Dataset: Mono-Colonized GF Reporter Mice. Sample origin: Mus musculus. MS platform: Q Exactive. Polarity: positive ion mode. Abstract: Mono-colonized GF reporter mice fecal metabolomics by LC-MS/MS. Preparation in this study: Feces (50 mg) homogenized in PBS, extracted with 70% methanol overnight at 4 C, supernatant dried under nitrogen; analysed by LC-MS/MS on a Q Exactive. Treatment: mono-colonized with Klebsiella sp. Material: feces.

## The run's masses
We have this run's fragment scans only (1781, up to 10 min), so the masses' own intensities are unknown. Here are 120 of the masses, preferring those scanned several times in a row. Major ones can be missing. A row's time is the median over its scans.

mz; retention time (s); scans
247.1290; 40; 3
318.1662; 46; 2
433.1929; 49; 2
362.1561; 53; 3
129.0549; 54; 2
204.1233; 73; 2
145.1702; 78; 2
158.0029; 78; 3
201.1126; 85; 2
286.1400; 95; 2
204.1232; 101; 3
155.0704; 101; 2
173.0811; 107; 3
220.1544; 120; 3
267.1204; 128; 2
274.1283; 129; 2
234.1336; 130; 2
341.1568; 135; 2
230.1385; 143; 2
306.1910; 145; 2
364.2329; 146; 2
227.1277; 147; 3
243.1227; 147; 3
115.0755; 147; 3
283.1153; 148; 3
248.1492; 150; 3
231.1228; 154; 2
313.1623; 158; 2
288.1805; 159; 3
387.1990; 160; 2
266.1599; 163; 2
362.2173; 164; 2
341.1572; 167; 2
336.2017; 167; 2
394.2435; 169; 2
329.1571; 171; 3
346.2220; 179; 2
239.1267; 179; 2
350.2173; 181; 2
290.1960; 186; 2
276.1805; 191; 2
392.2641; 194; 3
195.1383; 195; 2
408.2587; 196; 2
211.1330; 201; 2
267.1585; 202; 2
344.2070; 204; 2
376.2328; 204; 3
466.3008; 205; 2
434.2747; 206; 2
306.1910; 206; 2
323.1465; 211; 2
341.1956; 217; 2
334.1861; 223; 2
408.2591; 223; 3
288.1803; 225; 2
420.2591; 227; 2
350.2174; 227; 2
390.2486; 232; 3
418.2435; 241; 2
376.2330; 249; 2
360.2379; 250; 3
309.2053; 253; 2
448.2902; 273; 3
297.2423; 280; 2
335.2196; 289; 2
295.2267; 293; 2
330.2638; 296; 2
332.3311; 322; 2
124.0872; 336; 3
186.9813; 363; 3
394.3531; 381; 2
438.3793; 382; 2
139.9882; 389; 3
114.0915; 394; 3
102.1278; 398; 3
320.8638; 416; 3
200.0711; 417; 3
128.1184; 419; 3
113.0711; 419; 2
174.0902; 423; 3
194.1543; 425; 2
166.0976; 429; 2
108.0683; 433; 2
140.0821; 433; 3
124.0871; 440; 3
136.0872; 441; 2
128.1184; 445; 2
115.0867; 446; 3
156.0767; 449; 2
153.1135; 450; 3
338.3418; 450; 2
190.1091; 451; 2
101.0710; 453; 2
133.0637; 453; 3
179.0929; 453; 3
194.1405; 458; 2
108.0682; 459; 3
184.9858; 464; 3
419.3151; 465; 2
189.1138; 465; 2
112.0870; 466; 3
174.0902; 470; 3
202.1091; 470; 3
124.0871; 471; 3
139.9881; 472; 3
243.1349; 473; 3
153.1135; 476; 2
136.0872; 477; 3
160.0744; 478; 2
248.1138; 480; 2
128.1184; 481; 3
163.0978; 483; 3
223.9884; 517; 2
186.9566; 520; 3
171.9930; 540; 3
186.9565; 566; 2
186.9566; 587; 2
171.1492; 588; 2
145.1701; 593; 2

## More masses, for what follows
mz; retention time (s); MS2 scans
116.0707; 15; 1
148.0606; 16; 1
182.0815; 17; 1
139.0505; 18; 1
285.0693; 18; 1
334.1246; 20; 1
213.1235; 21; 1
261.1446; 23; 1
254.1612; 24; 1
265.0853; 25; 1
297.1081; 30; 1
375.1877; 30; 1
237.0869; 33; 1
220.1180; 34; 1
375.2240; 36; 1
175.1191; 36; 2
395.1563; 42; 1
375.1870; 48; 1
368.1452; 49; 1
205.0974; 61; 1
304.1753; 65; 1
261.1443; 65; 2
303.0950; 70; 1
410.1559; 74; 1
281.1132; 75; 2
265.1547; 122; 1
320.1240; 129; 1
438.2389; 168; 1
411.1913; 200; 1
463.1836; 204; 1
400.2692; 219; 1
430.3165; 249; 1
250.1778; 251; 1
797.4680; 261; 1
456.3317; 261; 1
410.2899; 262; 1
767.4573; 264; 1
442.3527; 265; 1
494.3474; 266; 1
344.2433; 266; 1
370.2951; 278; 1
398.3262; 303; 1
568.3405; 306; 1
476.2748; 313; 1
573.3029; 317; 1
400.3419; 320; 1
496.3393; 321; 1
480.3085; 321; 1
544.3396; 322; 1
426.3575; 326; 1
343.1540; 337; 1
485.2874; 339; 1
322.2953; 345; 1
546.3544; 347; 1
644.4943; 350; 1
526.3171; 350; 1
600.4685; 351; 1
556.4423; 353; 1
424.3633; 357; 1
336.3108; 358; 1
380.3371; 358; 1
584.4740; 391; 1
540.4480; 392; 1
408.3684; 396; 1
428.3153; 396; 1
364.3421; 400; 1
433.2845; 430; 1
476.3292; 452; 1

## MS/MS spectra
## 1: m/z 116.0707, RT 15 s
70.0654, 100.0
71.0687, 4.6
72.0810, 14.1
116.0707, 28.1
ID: Tentatively Proline, O=C(O)C1CCCN1 or a related isomer (C5H9NO2, [M+H]+). (p = 0.52). Class: Carboxylic acids and derivatives.
Peak assignments:
- 116.0707 precursor
- 72.0810 C4H10N+ loss of CO2
- 70.0654 C4H8N+ loss of CH2O2
Candidates for C5H9NO2 [M+H]+, with the chance of each:
- 0.44 Proline, O=C(O)C1CCCN1
- 0.56 something else

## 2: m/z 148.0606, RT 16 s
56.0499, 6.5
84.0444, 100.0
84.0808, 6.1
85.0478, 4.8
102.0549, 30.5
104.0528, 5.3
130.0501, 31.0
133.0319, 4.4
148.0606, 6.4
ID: glutamic acid, C5H9NO4, [M+H]+, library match (level 2). SMILES NC(CCC(=O)O)C(=O)O.
Peak assignments:
- 148.0606 precursor
- 130.0501 C5H8NO3+ loss of H2O
- 102.0549 C4H8NO2+ loss of CH2O2
- 84.0444 C4H6NO+ loss of CH2O2 + H2O
- 56.0499 C3H6N+ loss of C2H4O4

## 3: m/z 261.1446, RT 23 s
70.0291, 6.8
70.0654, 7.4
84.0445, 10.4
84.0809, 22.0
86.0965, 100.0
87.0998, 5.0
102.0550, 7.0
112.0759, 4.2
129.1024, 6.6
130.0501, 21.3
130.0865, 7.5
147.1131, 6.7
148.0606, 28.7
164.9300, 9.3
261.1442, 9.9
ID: C11H20N2O5, [M+H]+: Leu-Glu or an isomer (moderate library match). CC(C)CC(N)C(=O)NC(CCC(=O)O)C(=O)O.
Peak assignments:
- 261.1442 precursor
- 148.0606 C5H10NO4+
- 147.1131 C6H15N2O2+
- 130.0865 C6H12NO2+
- 130.0501 C5H8NO3+
- 129.1024 C6H13N2O+
- 102.0550 C4H8NO2+
- 86.0965 C5H12N+
- 84.0809 C5H10N+
- 84.0445 C4H6NO+
- 70.0654 C4H8N+

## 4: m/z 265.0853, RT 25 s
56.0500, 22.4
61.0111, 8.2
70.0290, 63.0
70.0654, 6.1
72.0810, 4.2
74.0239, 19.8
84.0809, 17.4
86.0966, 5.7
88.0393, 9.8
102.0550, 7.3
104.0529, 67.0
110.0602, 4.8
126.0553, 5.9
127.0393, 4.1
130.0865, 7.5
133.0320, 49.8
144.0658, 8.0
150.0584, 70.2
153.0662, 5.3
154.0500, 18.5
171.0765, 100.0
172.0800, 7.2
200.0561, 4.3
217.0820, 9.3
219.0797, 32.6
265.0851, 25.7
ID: Likely CSCCC(NC(=O)CC(N)C(=O)O)C(=O)O (C9H16N2O5S, [M+H]+). (p = 0.79).
Peak assignments:
- 265.0851 precursor
- 219.0797 C8H15N2O3S+ loss of CH2O2
- 217.0820 C8H13N2O5+ loss of CH4S
- 200.0561 C8H10NO5+
- 171.0765 C7H11N2O3+ loss of C2H6O2S
- 154.0500 C7H8NO3+
- 153.0662 C7H9N2O2+
- 150.0584 C5H12NO2S+
- 144.0658 C6H10NO3+
- 133.0320 C5H9O2S+
- 130.0865 C6H12NO2+
- 127.0393 C6H7O3+
- 126.0553 C6H8NO2+
- 110.0602 C6H8NO+
- 104.0529 C4H10NS+
- 102.0550 C4H8NO2+
- 88.0393 C3H6NO2+
- 86.0966 C5H12N+
- 84.0809 C5H10N+
- 74.0239 C2H4NO2+
- 72.0810 C4H10N+
- 70.0654 C4H8N+
- 70.0290 C3H4NO+
- 61.0111 C2H5S+
- 56.0500 C3H6N+
Candidates for C9H16N2O5S [M+H]+, with the chance of each:
- 0.79 CSCCC(NC(=O)CC(N)C(=O)O)C(=O)O
- 0.21 something else

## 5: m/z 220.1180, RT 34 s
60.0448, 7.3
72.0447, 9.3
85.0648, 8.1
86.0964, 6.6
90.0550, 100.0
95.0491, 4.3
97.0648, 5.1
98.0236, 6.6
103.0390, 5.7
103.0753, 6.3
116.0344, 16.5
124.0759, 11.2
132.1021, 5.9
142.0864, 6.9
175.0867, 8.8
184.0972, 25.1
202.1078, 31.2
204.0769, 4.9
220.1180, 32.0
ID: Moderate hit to pantothenic acid, C(O)C(C)(C)C(O)C(=O)NCCC(=O)O; C9H17NO5 as [M+H]+. The formula is firmer than the structure.
Peak assignments:
- 220.1180 precursor
- 202.1078 C9H16NO4+ loss of H2O
- 184.0972 C9H14NO3+ loss of 2 H2O
- 142.0864 C7H12NO2+ loss of C2H6O3
- 124.0759 C7H10NO+
- 116.0344 C4H6NO3+
- 103.0753 C5H11O2+
- 98.0236 C4H4NO2+
- 95.0491 C6H7O+
- 90.0550 C3H8NO2+
- 86.0964 C5H12N+
- 85.0648 C5H9O+
- 72.0447 C3H6NO+

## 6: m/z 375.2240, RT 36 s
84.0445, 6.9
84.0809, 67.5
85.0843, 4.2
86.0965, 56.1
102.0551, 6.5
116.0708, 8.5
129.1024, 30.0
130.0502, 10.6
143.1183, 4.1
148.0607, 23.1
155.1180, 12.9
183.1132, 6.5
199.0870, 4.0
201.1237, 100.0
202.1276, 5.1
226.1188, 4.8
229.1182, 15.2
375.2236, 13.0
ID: Tentatively Lys-Ile-Asp, CCC(C)C(NC(=O)C(N)CCCCN)C(=O)NC(CC(=O)O)C(=O)O or a related isomer (C16H30N4O6, [M+H]+). (p = 0.52).
Peak assignments:
- 375.2236 precursor
- 229.1182 C10H17N2O4+
- 226.1188 C10H16N3O3+
- 201.1237 C9H17N2O3+
- 199.0870 C12H11N2O+
- 183.1132 C9H15N2O2+
- 155.1180 C8H15N2O+
- 148.0607 C5H10NO4+
- 143.1183 C7H15N2O+
- 130.0502 C5H8NO3+
- 129.1024 C6H13N2O+
- 116.0708 C5H10NO2+
- 102.0551 C4H8NO2+
- 86.0965 C5H12N+
- 84.0809 C5H10N+
- 84.0445 C4H6NO+

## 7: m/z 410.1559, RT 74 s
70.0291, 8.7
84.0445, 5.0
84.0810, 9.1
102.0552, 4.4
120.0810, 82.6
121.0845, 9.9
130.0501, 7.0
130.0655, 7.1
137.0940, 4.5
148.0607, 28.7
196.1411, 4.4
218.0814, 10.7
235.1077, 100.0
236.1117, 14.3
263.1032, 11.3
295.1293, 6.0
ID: Tentatively Asp-Phe-Glu, NC(CC(=O)O)C(=O)NC(Cc1ccccc1)C(=O)NC(CCC(=O)O)C(=O)O or a related isomer (C18H23N3O8, [M+H]+). (p = 0.62).
Peak assignments:
- 295.1293 C14H19N2O5+
- 263.1032 C13H15N2O4+
- 235.1077 C12H15N2O3+
- 218.0814 C12H12NO3+
- 148.0607 C5H10NO4+
- 130.0655 C9H8N+
- 130.0501 C5H8NO3+
- 120.0810 C8H10N+
- 102.0552 C4H8NO2+
- 84.0810 C5H10N+
- 84.0445 C4H6NO+
- 70.0291 C3H4NO+

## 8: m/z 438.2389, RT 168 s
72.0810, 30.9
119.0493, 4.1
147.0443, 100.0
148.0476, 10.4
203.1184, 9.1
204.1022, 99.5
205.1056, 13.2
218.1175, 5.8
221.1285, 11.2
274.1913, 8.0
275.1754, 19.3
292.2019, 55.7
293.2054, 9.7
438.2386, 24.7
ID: C25H31N3O4, seen as [M+H]+. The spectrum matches Dicoumaroyl Spermidine, c1cc(O)ccc1C=CC(=O)NCCCNCCCCNC(=O)C=Cc1ccc(O)cc1 (MSI level 2).
Peak assignments:
- 438.2386 precursor
- 292.2019 C16H26N3O2+
- 275.1754 C16H23N2O2+
- 274.1913 C16H24N3O+
- 221.1285 C12H17N2O2+
- 204.1022 C12H14NO2+
- 203.1184 C12H15N2O+
- 147.0443 C9H7O2+ coumaroyl acylium
- 119.0493 C8H7O+
- 72.0810 C4H10N+

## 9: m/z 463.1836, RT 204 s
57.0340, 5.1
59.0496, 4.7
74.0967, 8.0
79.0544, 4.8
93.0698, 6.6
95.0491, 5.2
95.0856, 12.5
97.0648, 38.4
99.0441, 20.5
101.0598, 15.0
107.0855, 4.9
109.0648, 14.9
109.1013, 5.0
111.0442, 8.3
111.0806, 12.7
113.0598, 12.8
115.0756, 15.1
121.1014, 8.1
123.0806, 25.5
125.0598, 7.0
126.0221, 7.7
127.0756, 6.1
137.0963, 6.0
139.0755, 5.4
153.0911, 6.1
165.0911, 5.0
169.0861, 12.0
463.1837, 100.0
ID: [M+Na]+ of C24H28N2O6; best candidate, uncertain: Diferuloyl putrescine, COc1cc(C=CC(=O)NCCCCNC(=O)C=Cc2ccc(O)c(OC)c2)ccc1O. This ion alone may not settle the call. (p = 0.65).
Peak assignments:
- 463.1837 precursor
- 169.0861 C9H13O3+
- 165.0911 C10H13O2+
- 153.0911 C9H13O2+
- 139.0755 C8H11O2+
- 137.0963 C9H13O+
- 127.0756 C7H11O2+
- 125.0598 C7H9O2+
- 115.0756 C6H11O2+
- 113.0598 C6H9O2+
- 111.0806 C7H11O+
- 111.0442 C6H7O2+
- 109.1013 C8H13+
- 109.0648 C7H9O+
- 107.0855 C8H11+
- 101.0598 C5H9O2+
- 99.0441 C5H7O2+
- 97.0648 C6H9O+
- 95.0856 C7H11+
- 95.0491 C6H7O+
- 93.0698 C7H9+
- 79.0544 C6H7+
- 74.0967 C4H12N+
- 59.0496 C3H7O+
- 57.0340 C3H5O+

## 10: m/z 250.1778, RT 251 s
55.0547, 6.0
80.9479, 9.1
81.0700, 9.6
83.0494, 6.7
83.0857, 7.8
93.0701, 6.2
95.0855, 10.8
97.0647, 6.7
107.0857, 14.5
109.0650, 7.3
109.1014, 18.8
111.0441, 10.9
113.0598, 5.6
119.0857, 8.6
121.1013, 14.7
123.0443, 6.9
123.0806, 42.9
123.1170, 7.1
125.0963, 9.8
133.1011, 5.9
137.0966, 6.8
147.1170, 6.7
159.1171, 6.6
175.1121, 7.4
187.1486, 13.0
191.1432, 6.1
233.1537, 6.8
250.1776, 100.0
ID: Tentatively 13-aminotridec-8-enoic acid, NCCCCC=CCCCCCCC(=O)O or a related isomer (C13H25NO2, [M+Na]+). (p = 0.61). Class: Fatty Acyls. This ion alone may not settle the call.
Peak assignments:
- 250.1776 precursor
- 191.1432 C13H19O+
- 159.1171 C12H15+
- 147.1170 C11H15+
- 137.0966 C9H13O+
- 133.1011 C10H13+
- 125.0963 C8H13O+
- 123.1170 C9H15+
- 119.0857 C9H11+
- 113.0598 C6H9O2+
- 111.0441 C6H7O2+
- 109.1014 C8H13+
- 109.0650 C7H9O+
- 107.0857 C8H11+
- 97.0647 C6H9O+
- 95.0855 C7H11+
- 93.0701 C7H9+
- 83.0857 C6H11+
- 83.0494 C5H7O+
- 81.0700 C6H9+
- 55.0547 C4H7+

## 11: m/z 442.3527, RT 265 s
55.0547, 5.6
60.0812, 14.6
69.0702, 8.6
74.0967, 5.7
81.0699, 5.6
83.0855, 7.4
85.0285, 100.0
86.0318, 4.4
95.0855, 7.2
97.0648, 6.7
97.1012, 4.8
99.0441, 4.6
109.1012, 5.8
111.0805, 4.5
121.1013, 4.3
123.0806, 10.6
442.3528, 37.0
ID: Fragments are those of a acylcarnitine. Mass fits CAR 18:1;O, C25H47NO5, as [M+H]+.
Peak assignments:
- 442.3528 precursor
- 111.0805 C7H11O+
- 109.1012 C8H13+
- 99.0441 C5H7O2+
- 97.1012 C7H13+
- 97.0648 C6H9O+
- 95.0855 C7H11+
- 85.0285 C4H5O2+
- 83.0855 C6H11+
- 81.0699 C6H9+
- 74.0967 C4H12N+
- 69.0702 C5H9+
- 60.0812 C3H10N+
- 55.0547 C4H7+

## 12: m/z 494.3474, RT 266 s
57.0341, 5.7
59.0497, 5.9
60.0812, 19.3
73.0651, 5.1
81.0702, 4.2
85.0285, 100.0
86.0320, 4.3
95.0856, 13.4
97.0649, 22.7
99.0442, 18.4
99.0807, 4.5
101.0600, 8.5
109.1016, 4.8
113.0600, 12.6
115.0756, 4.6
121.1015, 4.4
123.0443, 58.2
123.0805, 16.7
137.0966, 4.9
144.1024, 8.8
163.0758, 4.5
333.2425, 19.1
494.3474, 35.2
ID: Level 3: CAR 21:4;O2 | C28H47NO6 | [M+H]+. The places of the oxygens and of any double bond are not determined.
Peak assignments:
- 494.3474 precursor
- 333.2425 C21H33O3+
- 163.0758 C10H11O2+
- 144.1024 C7H14NO2+
- 137.0966 C9H13O+
- 123.0443 C7H7O2+
- 115.0756 C6H11O2+
- 113.0600 C6H9O2+
- 109.1016 C8H13+
- 101.0600 C5H9O2+
- 99.0807 C6H11O+
- 99.0442 C5H7O2+
- 97.0649 C6H9O+
- 95.0856 C7H11+
- 85.0285 C4H5O2+
- 81.0702 C6H9+
- 73.0651 C4H9O+
- 60.0812 C3H10N+
- 59.0497 C3H7O+
- 57.0341 C3H5O+

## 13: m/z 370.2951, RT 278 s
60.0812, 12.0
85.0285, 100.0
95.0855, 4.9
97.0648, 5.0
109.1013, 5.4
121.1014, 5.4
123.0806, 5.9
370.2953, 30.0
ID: Lipid: CAR 14:1 (C21H39NO4, [M+H]+). Double-bond position and branching are not determined.
Peak assignments:
- 370.2953 precursor
- 109.1013 C8H13+
- 97.0648 C6H9O+
- 95.0855 C7H11+
- 85.0285 C4H5O2+
- 60.0812 C3H10N+

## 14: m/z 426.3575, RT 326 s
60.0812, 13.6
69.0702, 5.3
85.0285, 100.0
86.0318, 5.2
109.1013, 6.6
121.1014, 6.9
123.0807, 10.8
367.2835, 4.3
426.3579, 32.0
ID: [M+H]+ of CAR 18:1, C25H47NO4 (rule-based lipid annotation).
Peak assignments:
- 426.3579 precursor
- 367.2835 C22H39O4+ loss of C3H9N
- 109.1013 C8H13+
- 85.0285 C4H5O2+
- 69.0702 C5H9+
- 60.0812 C3H10N+

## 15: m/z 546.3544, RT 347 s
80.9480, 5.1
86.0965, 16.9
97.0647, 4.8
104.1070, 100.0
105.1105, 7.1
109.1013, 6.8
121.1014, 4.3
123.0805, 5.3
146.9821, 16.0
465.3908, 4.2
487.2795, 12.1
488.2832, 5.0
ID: Level 3: C26H54NO7P | [M+Na]+ | LPC 18:0 or isomer.
Peak assignments:
- 487.2795 C23H45NaO7P+ loss of C3H9N
- 146.9821 C2H5NaO4P+
- 109.1013 C8H13+
- 104.1070 C5H14NO+
- 86.0965 C5H12N+

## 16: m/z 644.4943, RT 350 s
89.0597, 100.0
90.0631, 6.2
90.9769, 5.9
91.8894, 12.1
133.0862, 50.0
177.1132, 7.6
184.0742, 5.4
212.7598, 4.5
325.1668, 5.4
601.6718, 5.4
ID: Tentatively CCCCCCCCCCCCOCCOCCOCCOCCOCCOCCOCCOCCOCCOCCO or a related isomer (C32H66O11, [M+NH4]+). (p = 0.64).
Peak assignments:
- 177.1132 C8H17O4+
- 133.0862 C6H13O3+
- 89.0597 C4H9O2+

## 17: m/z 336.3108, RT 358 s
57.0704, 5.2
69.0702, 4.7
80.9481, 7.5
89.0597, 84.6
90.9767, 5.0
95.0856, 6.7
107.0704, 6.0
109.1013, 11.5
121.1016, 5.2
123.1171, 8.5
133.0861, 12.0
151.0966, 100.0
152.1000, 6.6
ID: Tentatively Triethylene Glycol Monododecyl Ether, CCCCCCCCCCCCOCCOCCOCCO or a related isomer (C18H38O4, [M+NH4]+). (p = 0.51). Class: Organooxygen compounds.
Peak assignments:
- 151.0966 C6H15O4+
- 123.1171 C9H15+
- 109.1013 C8H13+
- 107.0704 C4H11O3+
- 95.0856 C7H11+
- 69.0702 C5H9+
- 57.0704 C4H9+

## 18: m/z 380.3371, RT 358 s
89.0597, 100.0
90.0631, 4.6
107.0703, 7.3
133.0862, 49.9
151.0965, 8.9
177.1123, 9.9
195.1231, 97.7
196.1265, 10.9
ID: Tentatively 3,6,9,12-Tetraoxatetracosan-1-ol, CCCCCCCCCCCCOCCOCCOCCOCCO or a related isomer (C20H42O5, [M+NH4]+). (p = 0.69).
Peak assignments:
- 195.1231 C8H19O5+
- 151.0965 C6H15O4+
- 107.0703 C4H11O3+

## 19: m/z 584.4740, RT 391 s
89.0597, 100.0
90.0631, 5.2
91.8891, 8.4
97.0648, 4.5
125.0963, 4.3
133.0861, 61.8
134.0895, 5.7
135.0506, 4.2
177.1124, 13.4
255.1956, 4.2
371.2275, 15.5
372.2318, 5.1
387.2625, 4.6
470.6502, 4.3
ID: Tentatively CCCCCCCCCCCCCCOCCOCCOCCOCCOCCOCCOCCOCCO or a related isomer (C30H62O9, [M+NH4]+). (p = 0.57).
Peak assignments:
- 371.2275 C16H35O9+
- 255.1956 C15H27O3+
- 177.1124 C8H17O4+
- 133.0861 C6H13O3+
- 125.0963 C8H13O+
- 97.0648 C6H9O+
- 89.0597 C4H9O2+

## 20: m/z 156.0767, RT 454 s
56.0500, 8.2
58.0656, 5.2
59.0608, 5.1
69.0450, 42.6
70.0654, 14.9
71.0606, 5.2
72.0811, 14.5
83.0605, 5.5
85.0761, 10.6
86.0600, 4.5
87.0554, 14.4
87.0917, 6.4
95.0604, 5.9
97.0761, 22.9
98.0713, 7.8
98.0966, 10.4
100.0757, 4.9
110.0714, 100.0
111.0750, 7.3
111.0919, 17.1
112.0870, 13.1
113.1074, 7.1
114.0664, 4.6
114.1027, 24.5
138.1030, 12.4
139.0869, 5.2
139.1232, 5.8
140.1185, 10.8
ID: [M+H]+ of C6H9N3O2; best candidate, uncertain: histidine, NC(Cc1c[nH]cn1)C(=O)O. (p = 0.63).
Peak assignments:
- 114.0664 C4H8N3O+ loss of C2H2O
- 112.0870 C5H10N3+ loss of CO2
- 110.0714 C5H8N3+ loss of CH2O2
- 100.0757 C5H10NO+ loss of CN2O
- 98.0713 C4H8N3+ loss of C2H2O2
- 97.0761 C5H9N2+ loss of CHNO2
- 95.0604 C5H7N2+ loss of CH3NO2
- 87.0554 C3H7N2O+ loss of C3H3NO
- 86.0600 C4H8NO+ loss of C2H2N2O
- 85.0761 C4H9N2+ loss of C2HNO2
- 83.0605 C4H7N2+ loss of C2H3NO2
- 72.0811 C4H10N+ loss of C2N2O2
- 71.0606 C3H7N2+ loss of C3H3NO2
- 70.0654 C4H8N+ loss of C2H2N2O2
- 69.0450 C3H5N2+ loss of C3H5NO2
- 59.0608 C2H7N2+ loss of C4H3NO2
- 58.0656 C3H8N+ loss of C3H2N2O2
- 56.0500 C3H6N+
Candidates for C6H9N3O2 [M+H]+, with the chance of each:
- 0.63 histidine, NC(Cc1c[nH]cn1)C(=O)O
- 0.37 something else

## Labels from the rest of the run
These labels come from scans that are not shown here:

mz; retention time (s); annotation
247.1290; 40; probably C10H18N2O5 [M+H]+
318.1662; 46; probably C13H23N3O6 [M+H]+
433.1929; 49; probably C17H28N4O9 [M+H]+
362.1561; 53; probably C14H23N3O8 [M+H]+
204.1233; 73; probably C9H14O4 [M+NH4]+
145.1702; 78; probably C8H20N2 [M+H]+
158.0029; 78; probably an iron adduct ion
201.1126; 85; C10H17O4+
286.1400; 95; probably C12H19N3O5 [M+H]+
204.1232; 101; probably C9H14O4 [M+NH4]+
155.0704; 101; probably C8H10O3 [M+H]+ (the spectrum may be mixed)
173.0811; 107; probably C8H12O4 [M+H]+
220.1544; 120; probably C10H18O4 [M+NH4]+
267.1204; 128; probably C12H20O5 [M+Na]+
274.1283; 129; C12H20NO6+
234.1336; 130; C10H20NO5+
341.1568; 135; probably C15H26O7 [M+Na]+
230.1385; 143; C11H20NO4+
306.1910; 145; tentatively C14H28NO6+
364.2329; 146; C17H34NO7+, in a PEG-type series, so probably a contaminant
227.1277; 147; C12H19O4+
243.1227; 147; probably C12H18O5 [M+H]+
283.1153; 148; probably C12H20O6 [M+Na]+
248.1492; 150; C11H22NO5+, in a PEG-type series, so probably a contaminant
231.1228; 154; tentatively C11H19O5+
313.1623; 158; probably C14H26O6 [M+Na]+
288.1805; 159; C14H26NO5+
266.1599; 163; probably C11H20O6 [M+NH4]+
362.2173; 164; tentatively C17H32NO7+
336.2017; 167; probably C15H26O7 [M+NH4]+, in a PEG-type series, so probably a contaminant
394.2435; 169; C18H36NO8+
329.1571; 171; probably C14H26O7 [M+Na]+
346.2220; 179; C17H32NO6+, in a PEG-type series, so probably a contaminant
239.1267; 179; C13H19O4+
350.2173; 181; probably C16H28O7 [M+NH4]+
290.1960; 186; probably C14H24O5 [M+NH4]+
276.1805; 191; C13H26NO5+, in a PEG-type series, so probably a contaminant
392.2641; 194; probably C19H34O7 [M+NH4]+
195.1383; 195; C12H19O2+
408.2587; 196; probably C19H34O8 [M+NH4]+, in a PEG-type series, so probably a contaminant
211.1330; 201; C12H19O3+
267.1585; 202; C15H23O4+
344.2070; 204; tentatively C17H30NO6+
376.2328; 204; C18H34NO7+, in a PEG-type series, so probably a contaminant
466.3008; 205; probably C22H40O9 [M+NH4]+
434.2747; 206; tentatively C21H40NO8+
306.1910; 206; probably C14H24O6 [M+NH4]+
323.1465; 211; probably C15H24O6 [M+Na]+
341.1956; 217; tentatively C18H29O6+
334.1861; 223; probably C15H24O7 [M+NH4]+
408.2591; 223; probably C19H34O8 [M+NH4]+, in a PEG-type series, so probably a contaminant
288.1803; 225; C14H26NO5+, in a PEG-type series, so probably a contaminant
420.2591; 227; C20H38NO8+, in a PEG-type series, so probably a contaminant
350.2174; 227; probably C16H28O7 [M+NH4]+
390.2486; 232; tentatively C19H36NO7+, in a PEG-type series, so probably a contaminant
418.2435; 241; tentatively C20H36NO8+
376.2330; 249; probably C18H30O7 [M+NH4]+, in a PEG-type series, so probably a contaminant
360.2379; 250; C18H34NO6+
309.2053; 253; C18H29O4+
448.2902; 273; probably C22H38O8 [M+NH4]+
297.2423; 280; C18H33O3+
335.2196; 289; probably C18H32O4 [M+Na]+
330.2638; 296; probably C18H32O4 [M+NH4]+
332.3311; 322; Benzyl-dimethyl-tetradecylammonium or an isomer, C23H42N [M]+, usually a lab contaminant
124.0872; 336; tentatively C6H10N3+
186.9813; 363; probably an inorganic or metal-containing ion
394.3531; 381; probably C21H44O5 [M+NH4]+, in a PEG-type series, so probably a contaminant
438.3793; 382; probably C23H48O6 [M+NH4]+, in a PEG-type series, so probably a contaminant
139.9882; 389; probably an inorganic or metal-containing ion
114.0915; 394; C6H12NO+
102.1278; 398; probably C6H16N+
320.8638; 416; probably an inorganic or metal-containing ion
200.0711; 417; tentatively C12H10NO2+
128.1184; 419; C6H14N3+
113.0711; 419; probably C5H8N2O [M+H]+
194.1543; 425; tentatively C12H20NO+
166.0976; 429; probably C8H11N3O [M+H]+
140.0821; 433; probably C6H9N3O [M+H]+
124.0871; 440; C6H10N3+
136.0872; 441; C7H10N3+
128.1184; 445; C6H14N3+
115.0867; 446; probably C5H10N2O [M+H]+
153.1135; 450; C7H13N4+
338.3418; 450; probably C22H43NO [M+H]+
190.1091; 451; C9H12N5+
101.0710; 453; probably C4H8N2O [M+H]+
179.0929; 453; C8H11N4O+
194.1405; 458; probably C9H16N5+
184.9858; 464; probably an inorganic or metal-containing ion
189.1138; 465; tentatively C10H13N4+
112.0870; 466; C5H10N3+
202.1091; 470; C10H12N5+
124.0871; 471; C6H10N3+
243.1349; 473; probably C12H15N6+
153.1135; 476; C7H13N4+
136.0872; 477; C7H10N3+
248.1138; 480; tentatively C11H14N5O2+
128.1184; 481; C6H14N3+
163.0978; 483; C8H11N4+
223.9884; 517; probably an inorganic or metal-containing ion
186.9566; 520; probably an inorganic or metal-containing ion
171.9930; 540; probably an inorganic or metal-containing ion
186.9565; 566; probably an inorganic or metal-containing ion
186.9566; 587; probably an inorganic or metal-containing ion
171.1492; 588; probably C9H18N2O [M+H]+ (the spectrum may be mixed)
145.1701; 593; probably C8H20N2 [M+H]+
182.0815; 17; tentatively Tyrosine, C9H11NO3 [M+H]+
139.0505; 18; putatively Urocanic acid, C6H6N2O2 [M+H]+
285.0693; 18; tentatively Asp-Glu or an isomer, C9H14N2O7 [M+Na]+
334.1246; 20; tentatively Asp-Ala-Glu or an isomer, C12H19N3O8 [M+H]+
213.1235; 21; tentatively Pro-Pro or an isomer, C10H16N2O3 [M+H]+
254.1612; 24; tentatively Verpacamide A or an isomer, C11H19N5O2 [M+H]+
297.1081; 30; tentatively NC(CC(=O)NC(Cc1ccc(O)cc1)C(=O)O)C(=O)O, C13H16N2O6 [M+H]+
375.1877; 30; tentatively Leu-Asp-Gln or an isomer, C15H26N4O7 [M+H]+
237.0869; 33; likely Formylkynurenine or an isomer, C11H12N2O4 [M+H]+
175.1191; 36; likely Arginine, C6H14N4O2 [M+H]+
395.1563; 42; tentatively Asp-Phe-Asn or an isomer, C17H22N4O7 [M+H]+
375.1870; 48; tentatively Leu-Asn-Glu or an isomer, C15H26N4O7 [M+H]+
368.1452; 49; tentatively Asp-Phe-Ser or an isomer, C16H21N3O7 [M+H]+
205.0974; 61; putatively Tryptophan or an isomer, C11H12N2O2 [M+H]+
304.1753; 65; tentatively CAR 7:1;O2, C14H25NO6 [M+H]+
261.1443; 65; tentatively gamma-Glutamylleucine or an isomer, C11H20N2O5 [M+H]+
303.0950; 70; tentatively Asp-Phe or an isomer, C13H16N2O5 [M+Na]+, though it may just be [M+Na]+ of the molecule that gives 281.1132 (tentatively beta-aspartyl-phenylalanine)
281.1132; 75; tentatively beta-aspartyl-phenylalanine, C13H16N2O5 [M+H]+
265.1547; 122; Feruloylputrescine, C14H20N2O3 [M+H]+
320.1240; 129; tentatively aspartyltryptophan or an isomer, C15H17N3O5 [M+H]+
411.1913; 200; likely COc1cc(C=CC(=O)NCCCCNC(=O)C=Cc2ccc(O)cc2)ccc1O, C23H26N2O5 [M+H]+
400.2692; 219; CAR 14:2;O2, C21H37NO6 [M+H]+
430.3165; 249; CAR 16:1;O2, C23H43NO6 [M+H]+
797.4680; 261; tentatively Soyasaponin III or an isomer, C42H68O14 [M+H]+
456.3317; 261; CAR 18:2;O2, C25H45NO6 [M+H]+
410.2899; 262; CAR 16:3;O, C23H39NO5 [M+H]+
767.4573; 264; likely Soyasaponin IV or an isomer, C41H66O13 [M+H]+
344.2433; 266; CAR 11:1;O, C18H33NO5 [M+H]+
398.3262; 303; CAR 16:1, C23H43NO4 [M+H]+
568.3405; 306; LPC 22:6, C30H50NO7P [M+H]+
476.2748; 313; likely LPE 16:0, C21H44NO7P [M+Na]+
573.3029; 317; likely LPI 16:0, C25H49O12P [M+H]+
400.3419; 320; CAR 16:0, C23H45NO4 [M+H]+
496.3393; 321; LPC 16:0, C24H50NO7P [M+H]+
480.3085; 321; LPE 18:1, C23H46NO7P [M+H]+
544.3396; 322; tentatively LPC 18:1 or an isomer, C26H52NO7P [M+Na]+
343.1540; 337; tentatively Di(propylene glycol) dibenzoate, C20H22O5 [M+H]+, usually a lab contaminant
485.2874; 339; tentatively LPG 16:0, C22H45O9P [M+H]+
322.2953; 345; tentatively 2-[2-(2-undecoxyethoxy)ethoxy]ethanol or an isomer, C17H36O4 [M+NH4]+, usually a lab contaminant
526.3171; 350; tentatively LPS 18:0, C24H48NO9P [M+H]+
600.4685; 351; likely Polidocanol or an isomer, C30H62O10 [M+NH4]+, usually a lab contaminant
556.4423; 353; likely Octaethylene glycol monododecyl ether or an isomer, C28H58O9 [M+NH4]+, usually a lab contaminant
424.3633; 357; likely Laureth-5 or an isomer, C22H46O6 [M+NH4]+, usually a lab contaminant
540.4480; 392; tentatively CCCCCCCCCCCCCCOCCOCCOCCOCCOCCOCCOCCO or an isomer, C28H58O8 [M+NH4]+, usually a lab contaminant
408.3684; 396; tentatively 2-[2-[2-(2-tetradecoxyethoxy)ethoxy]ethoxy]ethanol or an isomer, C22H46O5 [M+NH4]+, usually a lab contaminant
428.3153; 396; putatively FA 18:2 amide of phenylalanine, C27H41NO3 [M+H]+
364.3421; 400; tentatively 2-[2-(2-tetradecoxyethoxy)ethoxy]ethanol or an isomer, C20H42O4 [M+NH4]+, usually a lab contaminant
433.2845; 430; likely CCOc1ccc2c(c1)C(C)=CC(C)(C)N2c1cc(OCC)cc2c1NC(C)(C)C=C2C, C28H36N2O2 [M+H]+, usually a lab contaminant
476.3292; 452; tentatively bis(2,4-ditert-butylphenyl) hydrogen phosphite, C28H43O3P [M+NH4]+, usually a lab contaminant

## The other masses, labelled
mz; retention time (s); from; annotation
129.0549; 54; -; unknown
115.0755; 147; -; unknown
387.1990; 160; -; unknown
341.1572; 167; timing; probably [M+Na]+ of the molecule that gives 336.2017 (C15H26O7), in a PEG-type series, so probably a contaminant
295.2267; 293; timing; probably [M+H-H2O]+ of the molecule that gives 330.2638 (C18H32O4)
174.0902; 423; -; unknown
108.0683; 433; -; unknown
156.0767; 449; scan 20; tentatively histidine, C6H9N3O2 [M+H]+
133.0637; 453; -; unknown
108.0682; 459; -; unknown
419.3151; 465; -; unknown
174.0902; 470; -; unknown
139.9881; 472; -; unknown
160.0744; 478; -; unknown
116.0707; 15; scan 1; tentatively Proline or an isomer, C5H9NO2 [M+H]+
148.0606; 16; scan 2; putatively glutamic acid, C5H9NO4 [M+H]+
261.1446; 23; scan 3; tentatively Leu-Glu or an isomer, C11H20N2O5 [M+H]+
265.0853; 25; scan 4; likely CSCCC(NC(=O)CC(N)C(=O)O)C(=O)O, C9H16N2O5S [M+H]+
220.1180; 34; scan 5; tentatively pantothenic acid or an isomer, C9H17NO5 [M+H]+
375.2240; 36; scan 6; tentatively Lys-Ile-Asp or an isomer, C16H30N4O6 [M+H]+
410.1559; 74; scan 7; tentatively Asp-Phe-Glu or an isomer, C18H23N3O8 [M+H]+
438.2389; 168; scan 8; putatively Dicoumaroyl Spermidine, C25H31N3O4 [M+H]+
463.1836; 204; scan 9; tentatively Diferuloyl putrescine, C24H28N2O6 [M+Na]+
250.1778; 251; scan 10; tentatively 13-aminotridec-8-enoic acid or an isomer, C13H25NO2 [M+Na]+
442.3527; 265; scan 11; CAR 18:1;O, C25H47NO5 [M+H]+
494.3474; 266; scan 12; CAR 21:4;O2, C28H47NO6 [M+H]+
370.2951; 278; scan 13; CAR 14:1, C21H39NO4 [M+H]+
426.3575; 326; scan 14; CAR 18:1, C25H47NO4 [M+H]+
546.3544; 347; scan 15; tentatively LPC 18:0 or an isomer, C26H54NO7P [M+Na]+
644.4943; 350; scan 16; tentatively CCCCCCCCCCCCOCCOCCOCCOCCOCCOCCOCCOCCOCCOCCO or an isomer, C32H66O11 [M+NH4]+, usually a lab contaminant
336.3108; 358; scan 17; tentatively Triethylene Glycol Monododecyl Ether or an isomer, C18H38O4 [M+NH4]+, usually a lab contaminant
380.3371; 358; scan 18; tentatively 3,6,9,12-Tetraoxatetracosan-1-ol or an isomer, C20H42O5 [M+NH4]+, usually a lab contaminant
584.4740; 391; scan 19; tentatively CCCCCCCCCCCCCCOCCOCCOCCOCCOCCOCCOCCOCCO or an isomer, C30H62O9 [M+NH4]+, usually a lab contaminant

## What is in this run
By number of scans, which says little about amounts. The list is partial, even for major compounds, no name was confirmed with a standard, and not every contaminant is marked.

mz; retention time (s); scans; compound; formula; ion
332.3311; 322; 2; Benzyl-dimethyl-tetradecylammonium or an isomer, usually a lab contaminant; C23H42N; [M]+
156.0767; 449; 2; tentatively histidine; C6H9N3O2; [M+H]+
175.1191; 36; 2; likely Arginine; C6H14N4O2; [M+H]+
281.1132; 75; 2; tentatively beta-aspartyl-phenylalanine; C13H16N2O5; [M+H]+
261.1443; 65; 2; tentatively gamma-Glutamylleucine or an isomer; C11H20N2O5; [M+H]+
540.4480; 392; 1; tentatively CCCCCCCCCCCCCCOCCOCCOCCOCCOCCOCCOCCO or an isomer, usually a lab contaminant; C28H58O8; [M+NH4]+
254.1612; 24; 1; tentatively Verpacamide A or an isomer; C11H19N5O2; [M+H]+
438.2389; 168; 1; putatively Dicoumaroyl Spermidine; C25H31N3O4; [M+H]+
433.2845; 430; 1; likely CCOc1ccc2c(c1)C(C)=CC(C)(C)N2c1cc(OCC)cc2c1NC(C)(C)C=C2C, usually a lab contaminant; C28H36N2O2; [M+H]+
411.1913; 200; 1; likely COc1cc(C=CC(=O)NCCCCNC(=O)C=Cc2ccc(O)cc2)ccc1O; C23H26N2O5; [M+H]+
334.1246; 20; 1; tentatively Asp-Ala-Glu or an isomer; C12H19N3O8; [M+H]+
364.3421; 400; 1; tentatively 2-[2-(2-tetradecoxyethoxy)ethoxy]ethanol or an isomer, usually a lab contaminant; C20H42O4; [M+NH4]+
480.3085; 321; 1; LPE 18:1; C23H46NO7P; [M+H]+
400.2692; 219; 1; CAR 14:2;O2; C21H37NO6; [M+H]+
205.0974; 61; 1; putatively Tryptophan or an isomer; C11H12N2O2; [M+H]+
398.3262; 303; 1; CAR 16:1; C23H43NO4; [M+H]+
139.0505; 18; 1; putatively Urocanic acid; C6H6N2O2; [M+H]+
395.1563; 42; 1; tentatively Asp-Phe-Asn or an isomer; C17H22N4O7; [M+H]+
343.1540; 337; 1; tentatively Di(propylene glycol) dibenzoate, usually a lab contaminant; C20H22O5; [M+H]+
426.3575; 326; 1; CAR 18:1; C25H47NO4; [M+H]+
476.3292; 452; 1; tentatively bis(2,4-ditert-butylphenyl) hydrogen phosphite, usually a lab contaminant; C28H43O3P; [M+NH4]+
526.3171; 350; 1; tentatively LPS 18:0; C24H48NO9P; [M+H]+
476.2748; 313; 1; likely LPE 16:0; C21H44NO7P; [M+Na]+
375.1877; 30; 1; tentatively Leu-Asp-Gln or an isomer; C15H26N4O7; [M+H]+
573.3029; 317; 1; likely LPI 16:0; C25H49O12P; [M+H]+
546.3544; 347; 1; tentatively LPC 18:0 or an isomer; C26H54NO7P; [M+Na]+
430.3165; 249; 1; CAR 16:1;O2; C23H43NO6; [M+H]+
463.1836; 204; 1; tentatively Diferuloyl putrescine; C24H28N2O6; [M+Na]+
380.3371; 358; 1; tentatively 3,6,9,12-Tetraoxatetracosan-1-ol or an isomer, usually a lab contaminant; C20H42O5; [M+NH4]+
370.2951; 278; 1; CAR 14:1; C21H39NO4; [M+H]+
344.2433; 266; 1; CAR 11:1;O; C18H33NO5; [M+H]+
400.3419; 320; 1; CAR 16:0; C23H45NO4; [M+H]+
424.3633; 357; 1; likely Laureth-5 or an isomer, usually a lab contaminant; C22H46O6; [M+NH4]+
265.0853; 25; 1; likely CSCCC(NC(=O)CC(N)C(=O)O)C(=O)O; C9H16N2O5S; [M+H]+
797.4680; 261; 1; tentatively Soyasaponin III or an isomer; C42H68O14; [M+H]+
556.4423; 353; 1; likely Octaethylene glycol monododecyl ether or an isomer, usually a lab contaminant; C28H58O9; [M+NH4]+
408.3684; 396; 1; tentatively 2-[2-[2-(2-tetradecoxyethoxy)ethoxy]ethoxy]ethanol or an isomer, usually a lab contaminant; C22H46O5; [M+NH4]+
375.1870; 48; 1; tentatively Leu-Asn-Glu or an isomer; C15H26N4O7; [M+H]+
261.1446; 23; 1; tentatively Leu-Glu or an isomer; C11H20N2O5; [M+H]+
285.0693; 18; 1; tentatively Asp-Glu or an isomer; C9H14N2O7; [M+Na]+
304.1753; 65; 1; tentatively CAR 7:1;O2; C14H25NO6; [M+H]+
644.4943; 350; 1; tentatively CCCCCCCCCCCCOCCOCCOCCOCCOCCOCCOCCOCCOCCOCCO or an isomer, usually a lab contaminant; C32H66O11; [M+NH4]+
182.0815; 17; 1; tentatively Tyrosine; C9H11NO3; [M+H]+
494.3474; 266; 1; CAR 21:4;O2; C28H47NO6; [M+H]+
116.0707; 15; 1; tentatively Proline or an isomer; C5H9NO2; [M+H]+
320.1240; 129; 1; tentatively aspartyltryptophan or an isomer; C15H17N3O5; [M+H]+
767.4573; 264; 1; likely Soyasaponin IV or an isomer; C41H66O13; [M+H]+
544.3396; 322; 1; tentatively LPC 18:1 or an isomer; C26H52NO7P; [M+Na]+
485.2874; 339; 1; tentatively LPG 16:0; C22H45O9P; [M+H]+
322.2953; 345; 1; tentatively 2-[2-(2-undecoxyethoxy)ethoxy]ethanol or an isomer, usually a lab contaminant; C17H36O4; [M+NH4]+
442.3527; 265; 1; CAR 18:1;O; C25H47NO5; [M+H]+
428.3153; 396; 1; putatively FA 18:2 amide of phenylalanine; C27H41NO3; [M+H]+
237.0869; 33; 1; likely Formylkynurenine or an isomer; C11H12N2O4; [M+H]+
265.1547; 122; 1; Feruloylputrescine; C14H20N2O3; [M+H]+
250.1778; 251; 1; tentatively 13-aminotridec-8-enoic acid or an isomer; C13H25NO2; [M+Na]+
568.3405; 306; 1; LPC 22:6; C30H50NO7P; [M+H]+
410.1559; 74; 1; tentatively Asp-Phe-Glu or an isomer; C18H23N3O8; [M+H]+
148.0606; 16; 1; putatively glutamic acid; C5H9NO4; [M+H]+
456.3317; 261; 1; CAR 18:2;O2; C25H45NO6; [M+H]+
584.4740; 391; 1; tentatively CCCCCCCCCCCCCCOCCOCCOCCOCCOCCOCCOCCOCCO or an isomer, usually a lab contaminant; C30H62O9; [M+NH4]+
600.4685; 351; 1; likely Polidocanol or an isomer, usually a lab contaminant; C30H62O10; [M+NH4]+
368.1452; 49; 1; tentatively Asp-Phe-Ser or an isomer; C16H21N3O7; [M+H]+
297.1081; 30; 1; tentatively NC(CC(=O)NC(Cc1ccc(O)cc1)C(=O)O)C(=O)O; C13H16N2O6; [M+H]+
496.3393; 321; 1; LPC 16:0; C24H50NO7P; [M+H]+
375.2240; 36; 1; tentatively Lys-Ile-Asp or an isomer; C16H30N4O6; [M+H]+
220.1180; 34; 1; tentatively pantothenic acid or an isomer; C9H17NO5; [M+H]+
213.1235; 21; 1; tentatively Pro-Pro or an isomer; C10H16N2O3; [M+H]+
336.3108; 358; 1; tentatively Triethylene Glycol Monododecyl Ether or an isomer, usually a lab contaminant; C18H38O4; [M+NH4]+
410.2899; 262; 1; CAR 16:3;O; C23H39NO5; [M+H]+